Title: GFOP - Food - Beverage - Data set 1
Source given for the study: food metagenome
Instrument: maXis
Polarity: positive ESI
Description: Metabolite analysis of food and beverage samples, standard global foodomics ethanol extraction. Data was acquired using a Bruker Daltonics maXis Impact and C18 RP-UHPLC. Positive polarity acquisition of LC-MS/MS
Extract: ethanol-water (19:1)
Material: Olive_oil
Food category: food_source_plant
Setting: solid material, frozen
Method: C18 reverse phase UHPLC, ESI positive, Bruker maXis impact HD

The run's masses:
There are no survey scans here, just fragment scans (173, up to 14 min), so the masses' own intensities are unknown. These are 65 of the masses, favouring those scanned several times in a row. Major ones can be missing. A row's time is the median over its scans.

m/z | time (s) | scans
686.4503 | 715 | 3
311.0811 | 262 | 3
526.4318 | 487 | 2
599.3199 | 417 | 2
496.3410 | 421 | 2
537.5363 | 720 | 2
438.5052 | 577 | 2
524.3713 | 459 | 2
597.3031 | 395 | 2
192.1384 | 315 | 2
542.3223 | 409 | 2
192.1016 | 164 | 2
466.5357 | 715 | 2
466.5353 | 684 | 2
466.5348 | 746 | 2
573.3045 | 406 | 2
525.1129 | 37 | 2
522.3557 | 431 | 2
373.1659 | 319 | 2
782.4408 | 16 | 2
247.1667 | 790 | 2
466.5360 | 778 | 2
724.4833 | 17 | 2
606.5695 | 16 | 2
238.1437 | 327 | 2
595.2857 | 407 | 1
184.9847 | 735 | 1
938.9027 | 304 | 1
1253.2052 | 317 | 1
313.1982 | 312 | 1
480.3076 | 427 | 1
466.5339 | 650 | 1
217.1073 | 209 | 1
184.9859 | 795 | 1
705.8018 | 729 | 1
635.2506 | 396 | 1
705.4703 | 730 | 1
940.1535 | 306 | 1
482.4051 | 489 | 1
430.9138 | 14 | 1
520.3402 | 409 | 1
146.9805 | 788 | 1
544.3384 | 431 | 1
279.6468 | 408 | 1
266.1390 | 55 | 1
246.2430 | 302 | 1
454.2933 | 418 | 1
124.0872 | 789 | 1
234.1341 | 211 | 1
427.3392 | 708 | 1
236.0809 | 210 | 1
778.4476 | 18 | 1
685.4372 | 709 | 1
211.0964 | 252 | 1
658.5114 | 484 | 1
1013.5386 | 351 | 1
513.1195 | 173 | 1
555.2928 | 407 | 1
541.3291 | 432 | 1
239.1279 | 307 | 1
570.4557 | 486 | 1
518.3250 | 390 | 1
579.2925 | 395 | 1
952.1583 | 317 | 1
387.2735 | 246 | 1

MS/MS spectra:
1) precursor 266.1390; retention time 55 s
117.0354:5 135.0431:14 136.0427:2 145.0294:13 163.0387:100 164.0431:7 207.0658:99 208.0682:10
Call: [M]+, C14H20NO4, C[N+](C)(C)CCOC(=O)C=Cc1ccc(O)c(O)c1, Caffeoylcholine [level 2].
Peak formulas, by exact mass: 145.0294 = C9H5O2+; 163.0387 = C9H7O3+ caffeoyl acylium; 207.0658 = C11H11O4+ (*CCOC(=O)C=Cc1ccc(O)c(O)c1)

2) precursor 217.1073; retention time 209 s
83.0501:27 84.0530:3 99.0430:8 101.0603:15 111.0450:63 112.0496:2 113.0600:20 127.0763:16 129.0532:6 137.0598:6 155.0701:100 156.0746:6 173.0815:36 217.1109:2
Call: [M+H]+ of C10H16O5; best candidate, uncertain: Lactone G (AA-DEG), O=C1CCCCC(=O)OCCOCCO1. Estimated probability 0.61.
Possible structures for C10H16O5 [M+H]+ (probability): 61% Lactone G (AA-DEG), O=C1CCCCC(=O)OCCOCCO1; 39% other
Peak formulas, by exact mass: 83.0501 = C5H7O+; 101.0603 = C5H9O2+; 111.0450 = C6H7O2+; 113.0600 = C6H9O2+; 127.0763 = C7H11O2+; 137.0598 = C8H9O2+; 155.0701 = C8H11O3+; 173.0815 = C8H13O4+

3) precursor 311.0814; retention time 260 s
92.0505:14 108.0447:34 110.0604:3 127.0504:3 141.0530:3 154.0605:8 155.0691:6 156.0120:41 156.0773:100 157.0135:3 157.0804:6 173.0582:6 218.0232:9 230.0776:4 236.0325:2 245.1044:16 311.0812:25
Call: [M+H]+ of C12H14N4O4S, probably Sulfadimethoxine, COc1cc(NS(=O)(=O)c2ccc(N)cc2)nc(OC)n1. Estimated probability 0.79. Class: Benzene and substituted derivatives.
Possible structures for C12H14N4O4S [M+H]+ (probability): 79% Sulfadimethoxine, COc1cc(NS(=O)(=O)c2ccc(N)cc2)nc(OC)n1; 9% sulphamoprine, COc1cc(OC)nc(NS(=O)(=O)c2ccc(N)cc2)n1; 5% Sulfadoxine, COc1ncnc(NS(=O)(=O)c2ccc(N)cc2)c1OC; 7% other
Peak formulas, by exact mass: 92.0505 = C6H6N+ (*c1ccc(N)cc1); 108.0447 = C6H6NO+; 156.0120 = C6H6NO2S+ (*S(=O)(=O)c1ccc(N)cc1); 156.0773 = C6H10N3O2+ (*Nc1cc(OC)nc(OC)n1); 218.0232 = C6H8N3O4S+ (*S(=O)(=O)Nc1cc(OC)nc(OC)n1); 245.1044 = C12H13N4O2+; 311.0812 = C12H15N4O4S+ precursor

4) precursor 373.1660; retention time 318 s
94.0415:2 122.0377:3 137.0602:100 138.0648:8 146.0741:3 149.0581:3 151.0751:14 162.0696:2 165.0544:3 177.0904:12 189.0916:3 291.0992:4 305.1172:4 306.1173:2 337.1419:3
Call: [M+H]+ of arctigenin (C21H24O6); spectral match. COc1cc(CC2C(=O)OCC2Cc2ccc(OC)c(OC)c2)ccc1O.
Peak formulas, by exact mass: 137.0602 = C8H9O2+; 151.0751 = C9H11O2+ (*Cc1ccc(OC)c(OC)c1); 165.0544 = C9H9O3+; 189.0916 = C12H13O2+; 305.1172 = C20H17O3+

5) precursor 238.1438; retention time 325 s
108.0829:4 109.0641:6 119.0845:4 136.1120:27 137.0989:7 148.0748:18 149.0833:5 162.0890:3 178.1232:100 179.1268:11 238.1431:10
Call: Ion C13H20NO3+, likely [M+H]+ of C13H19NO3; structure open. This scan alone may not settle the call. Estimated probability 0.83.
Peak formulas, by exact mass: 109.0641 = C7H9O+; 136.1120 = C9H14N+; 178.1232 = C11H16NO+; 238.1431 = C13H20NO3+ precursor

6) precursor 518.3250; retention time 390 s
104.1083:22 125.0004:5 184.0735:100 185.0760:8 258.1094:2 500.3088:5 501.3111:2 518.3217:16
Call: [M+H]+ of LPC 18:3, C26H48NO7P (rule-based lipid annotation). The chain is known only by its carbons and double bonds.
Peak formulas, by exact mass: 125.0004 = C2H6O4P+; 184.0735 = C5H15NO4P+; 518.3217 = C26H49NO7P+ precursor

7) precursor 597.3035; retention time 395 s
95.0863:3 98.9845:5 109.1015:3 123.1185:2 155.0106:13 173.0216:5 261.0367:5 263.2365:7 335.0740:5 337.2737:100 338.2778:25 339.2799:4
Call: Tentatively the lipid LPI 18:2 (C27H49O12P, [M+H]+). Estimated probability 0.67.
Peak formulas, by exact mass: 98.9845 = H4O4P+; 155.0106 = C3H8O5P+; 173.0216 = C3H10O6P+; 261.0367 = C6H14O9P+; 335.0740 = C9H20O11P+; 337.2737 = C21H37O3+

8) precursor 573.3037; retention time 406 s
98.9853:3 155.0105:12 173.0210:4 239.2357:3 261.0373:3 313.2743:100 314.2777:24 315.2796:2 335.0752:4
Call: Likely the lipid LPI 16:0 (C25H49O12P, [M+H]+). Estimated probability 0.90.
Peak formulas, by exact mass: 155.0105 = C3H8O5P+; 313.2743 = C19H37O3+

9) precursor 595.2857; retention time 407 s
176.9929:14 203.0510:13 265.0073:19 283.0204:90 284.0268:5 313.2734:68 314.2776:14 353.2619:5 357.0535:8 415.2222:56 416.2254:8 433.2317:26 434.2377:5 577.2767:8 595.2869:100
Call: Elutes with scan 8, and the two masses fit one molecule, C25H49O12P, as [M+H]+ there and [M+Na]+ here. Likely the lipid LPI 16:0 (C25H49O12P, [M+Na]+). Estimated probability 0.83.
Peak formulas, by exact mass: 176.9929 = C3H7NaO5P+; 283.0204 = C6H13NaO9P+; 313.2734 = C19H37O3+; 415.2222 = C19H37NaO6P+; 577.2767 = C25H47NaO11P+; 595.2869 = C25H49NaO12P+ precursor

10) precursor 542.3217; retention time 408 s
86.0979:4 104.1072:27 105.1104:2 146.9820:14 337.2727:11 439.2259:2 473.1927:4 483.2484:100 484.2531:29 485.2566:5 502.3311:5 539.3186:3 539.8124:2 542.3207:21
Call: Ion C26H50NNaO7P+, likely [M+Na]+ of C26H50NO7P; structure open. Estimated probability 0.99.
Peak formulas, by exact mass: 104.1072 = C5H14NO+; 146.9820 = C2H5NaO4P+; 337.2727 = C19H38NaO3+; 483.2484 = C23H41NaO7P+; 502.3311 = C26H49NO6P+; 542.3207 = C26H50NNaO7P+ precursor

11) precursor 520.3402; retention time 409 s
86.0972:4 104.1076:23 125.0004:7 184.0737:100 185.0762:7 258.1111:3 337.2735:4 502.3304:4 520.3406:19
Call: Appears at about the same time as scan 10, and together they fit one molecule, C26H50NO7P, as [M+Na]+ there and [M+H]+ here. Fragments are those of a lysophosphatidylcholine. Mass fits LPC 18:2, C26H50NO7P, as [M+H]+.
Peak formulas, by exact mass: 104.1076 = C5H14NO+; 125.0004 = C2H6O4P+; 184.0737 = C5H15NO4P+; 502.3304 = C26H49NO6P+; 520.3406 = C26H51NO7P+ precursor

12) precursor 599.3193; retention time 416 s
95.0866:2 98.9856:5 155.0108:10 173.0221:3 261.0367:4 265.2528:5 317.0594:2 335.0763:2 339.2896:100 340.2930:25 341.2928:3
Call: Ion C27H52O12P+, likely [M+H]+ of C27H51O12P; structure open. Estimated probability 0.99.
Peak formulas, by exact mass: 155.0108 = C3H8O5P+; 261.0367 = C6H14O9P+; 265.2528 = C18H33O+; 339.2896 = C21H39O3+

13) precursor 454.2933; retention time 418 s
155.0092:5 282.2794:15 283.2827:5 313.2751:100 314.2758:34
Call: LPE 16:0, C21H44NO7P, [M+H]+; lysophosphatidylethanolamine by its class-specific fragments.
Peak formulas, by exact mass: 282.2794 = C18H36NO+; 313.2751 = C19H37O3+

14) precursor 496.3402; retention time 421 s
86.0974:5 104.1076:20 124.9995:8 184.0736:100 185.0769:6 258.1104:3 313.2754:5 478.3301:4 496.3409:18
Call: Level 3: LPC 16:0 | C24H50NO7P | [M+H]+. Branching and the place of the chain on the backbone are not determined.
Peak formulas, by exact mass: 86.0974 = C5H12N+; 104.1076 = C5H14NO+; 124.9995 = C2H6O4P+; 184.0736 = C5H15NO4P+; 313.2754 = C19H37O3+; 496.3409 = C24H51NO7P+ precursor

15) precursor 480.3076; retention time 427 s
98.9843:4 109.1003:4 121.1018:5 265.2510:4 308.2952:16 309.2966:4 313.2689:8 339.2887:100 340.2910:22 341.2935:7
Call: Level 3: LPE 18:1 | C23H46NO7P | [M+H]+. The chain is known only by its carbons and double bonds.
Peak formulas, by exact mass: 98.9843 = H4O4P+; 121.1018 = C9H13+; 308.2952 = C20H38NO+

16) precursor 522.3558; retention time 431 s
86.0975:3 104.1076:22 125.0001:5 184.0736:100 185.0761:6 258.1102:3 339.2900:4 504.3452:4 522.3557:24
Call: Lipid: LPC 18:1 (C26H52NO7P, [M+H]+).
Peak formulas, by exact mass: 104.1076 = C5H14NO+; 125.0001 = C2H6O4P+; 184.0736 = C5H15NO4P+; 339.2900 = C21H39O3+; 504.3452 = C26H51NO6P+; 522.3557 = C26H53NO7P+ precursor

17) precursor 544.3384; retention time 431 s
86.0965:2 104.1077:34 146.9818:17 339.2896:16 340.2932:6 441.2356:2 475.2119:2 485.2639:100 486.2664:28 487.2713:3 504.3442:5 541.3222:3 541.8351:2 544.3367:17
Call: Elutes with scan 16, and the two masses fit one molecule, C26H52NO7P, as [M+H]+ there and [M+Na]+ here. That would make the ion C26H52NNaO7P+.
Peak formulas, by exact mass: 104.1077 = C5H14NO+; 146.9818 = C2H5NaO4P+; 339.2896 = C21H39O3+; 485.2639 = C23H43NaO7P+; 544.3367 = C26H52NNaO7P+ precursor

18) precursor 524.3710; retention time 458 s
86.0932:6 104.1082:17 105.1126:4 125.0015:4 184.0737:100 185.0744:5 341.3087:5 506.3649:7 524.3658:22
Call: lysophosphatidylcholine; LPC 18:0; C26H54NO7P; [M+H]+.
Peak formulas, by exact mass: 104.1082 = C5H14NO+; 184.0737 = C5H15NO4P+

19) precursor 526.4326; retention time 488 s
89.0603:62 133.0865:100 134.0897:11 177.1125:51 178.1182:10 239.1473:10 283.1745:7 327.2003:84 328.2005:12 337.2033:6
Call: Ion C27H60NO8+, likely [M+NH4]+ of C27H56O8; structure open. Estimated probability 0.97.
Possible structures for C27H56O8 [M+NH4]+ (probability): 19% CCCCCCCCCCCCCOCCOCCOCCOCCOCCOCCOCCO; 10% CCCCCCCCCCCC(C)OCCOCCOCCOCCOCCOCCOCCO (in silico); 71% other

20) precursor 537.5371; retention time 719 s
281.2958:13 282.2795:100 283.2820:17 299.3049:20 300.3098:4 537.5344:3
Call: Tentatively N-[2-(hexadecanoylamino)ethyl]hexadecanamide, CCCCCCCCCCCCCCCC(=O)NCCNC(=O)CCCCCCCCCCCCCCC or a related isomer (C34H68N2O2, [M+H]+). Estimated probability 0.68.
Peak formulas, by exact mass: 281.2958 = C18H37N2+; 282.2795 = C18H36NO+; 537.5344 = C34H69N2O2+ precursor

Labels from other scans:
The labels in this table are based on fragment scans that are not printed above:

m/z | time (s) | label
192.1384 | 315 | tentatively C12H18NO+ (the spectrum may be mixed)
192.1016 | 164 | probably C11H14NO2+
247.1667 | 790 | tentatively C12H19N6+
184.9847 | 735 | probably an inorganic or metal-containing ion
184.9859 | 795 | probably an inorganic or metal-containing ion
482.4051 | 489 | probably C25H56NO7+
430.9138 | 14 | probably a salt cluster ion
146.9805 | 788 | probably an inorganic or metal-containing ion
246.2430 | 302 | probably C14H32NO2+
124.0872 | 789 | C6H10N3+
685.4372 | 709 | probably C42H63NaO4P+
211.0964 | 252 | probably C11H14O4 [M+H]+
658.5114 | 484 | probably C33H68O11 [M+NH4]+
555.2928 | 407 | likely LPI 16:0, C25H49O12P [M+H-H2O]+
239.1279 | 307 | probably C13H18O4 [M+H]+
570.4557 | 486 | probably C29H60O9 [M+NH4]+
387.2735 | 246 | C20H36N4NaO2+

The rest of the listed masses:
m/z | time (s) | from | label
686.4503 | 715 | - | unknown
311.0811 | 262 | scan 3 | likely Sulfadimethoxine, C12H14N4O4S [M+H]+, often an added standard
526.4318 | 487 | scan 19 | probably C27H56O8 [M+NH4]+
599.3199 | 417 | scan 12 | probably C27H51O12P [M+H]+
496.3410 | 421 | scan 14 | LPC 16:0, C24H50NO7P [M+H]+
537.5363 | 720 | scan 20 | tentatively N-[2-(hexadecanoylamino)ethyl]hexadecanamide or an isomer, C34H68N2O2 [M+H]+, usually a lab contaminant
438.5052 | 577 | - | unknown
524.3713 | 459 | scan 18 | LPC 18:0, C26H54NO7P [M+H]+
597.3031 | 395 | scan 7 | tentatively LPI 18:2, C27H49O12P [M+H]+
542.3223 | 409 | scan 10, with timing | probably [M+Na]+ of the molecule that gives 520.3402 (LPC 18:2)
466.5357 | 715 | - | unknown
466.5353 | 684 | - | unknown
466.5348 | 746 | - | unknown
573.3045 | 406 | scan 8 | likely LPI 16:0, C25H49O12P [M+H]+
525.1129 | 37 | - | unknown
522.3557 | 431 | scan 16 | LPC 18:1, C26H52NO7P [M+H]+
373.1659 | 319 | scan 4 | putatively arctigenin, C21H24O6 [M+H]+
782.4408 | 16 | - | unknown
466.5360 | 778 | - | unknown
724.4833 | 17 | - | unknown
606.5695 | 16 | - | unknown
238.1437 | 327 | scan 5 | probably C13H19NO3 [M+H]+
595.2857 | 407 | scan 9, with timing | probably [M+Na]+ of the molecule that gives 573.3045 (likely LPI 16:0)
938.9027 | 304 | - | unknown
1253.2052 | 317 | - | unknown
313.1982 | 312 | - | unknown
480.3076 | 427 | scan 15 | LPE 18:1, C23H46NO7P [M+H]+
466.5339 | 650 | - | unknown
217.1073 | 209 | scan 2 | tentatively Lactone G (AA-DEG), C10H16O5 [M+H]+, usually a lab contaminant
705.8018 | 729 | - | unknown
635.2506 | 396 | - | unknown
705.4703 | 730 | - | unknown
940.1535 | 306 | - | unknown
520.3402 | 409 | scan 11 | LPC 18:2, C26H50NO7P [M+H]+
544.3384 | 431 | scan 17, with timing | probably [M+Na]+ of the molecule that gives 522.3557 (LPC 18:1)
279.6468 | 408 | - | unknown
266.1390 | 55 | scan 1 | putatively Caffeoylcholine, C14H20NO4 [M]+
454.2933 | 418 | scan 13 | LPE 16:0, C21H44NO7P [M+H]+
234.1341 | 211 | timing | probably [M+NH4]+ of the molecule that gives 217.1073 (tentatively Lactone G (AA-DEG)), usually a lab contaminant
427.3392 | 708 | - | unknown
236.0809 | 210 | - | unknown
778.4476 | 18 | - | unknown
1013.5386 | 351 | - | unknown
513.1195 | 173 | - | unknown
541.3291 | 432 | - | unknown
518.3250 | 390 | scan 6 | LPC 18:3, C26H48NO7P [M+H]+
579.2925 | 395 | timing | probably [M+H-H2O]+ of the molecule that gives 597.3031 (tentatively LPI 18:2)
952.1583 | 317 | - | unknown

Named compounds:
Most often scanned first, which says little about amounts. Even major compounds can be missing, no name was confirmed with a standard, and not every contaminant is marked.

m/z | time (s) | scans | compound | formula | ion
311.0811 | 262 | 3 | likely Sulfadimethoxine, often an added standard | C12H14N4O4S | [M+H]+
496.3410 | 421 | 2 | LPC 16:0 | C24H50NO7P | [M+H]+
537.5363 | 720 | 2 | tentatively N-[2-(hexadecanoylamino)ethyl]hexadecanamide or an isomer, usually a lab contaminant | C34H68N2O2 | [M+H]+
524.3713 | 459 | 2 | LPC 18:0 | C26H54NO7P | [M+H]+
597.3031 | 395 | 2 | tentatively LPI 18:2 | C27H49O12P | [M+H]+
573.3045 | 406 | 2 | likely LPI 16:0 | C25H49O12P | [M+H]+
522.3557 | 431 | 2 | LPC 18:1 | C26H52NO7P | [M+H]+
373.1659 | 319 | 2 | putatively arctigenin | C21H24O6 | [M+H]+
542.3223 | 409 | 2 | LPC 18:2 | C26H50NO7P | probably [M+Na]+
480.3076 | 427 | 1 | LPE 18:1 | C23H46NO7P | [M+H]+
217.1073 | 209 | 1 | tentatively Lactone G (AA-DEG), usually a lab contaminant | C10H16O5 | [M+H]+
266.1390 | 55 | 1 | putatively Caffeoylcholine | C14H20NO4 | [M]+
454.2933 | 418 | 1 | LPE 16:0 | C21H44NO7P | [M+H]+
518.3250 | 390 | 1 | LPC 18:3 | C26H48NO7P | [M+H]+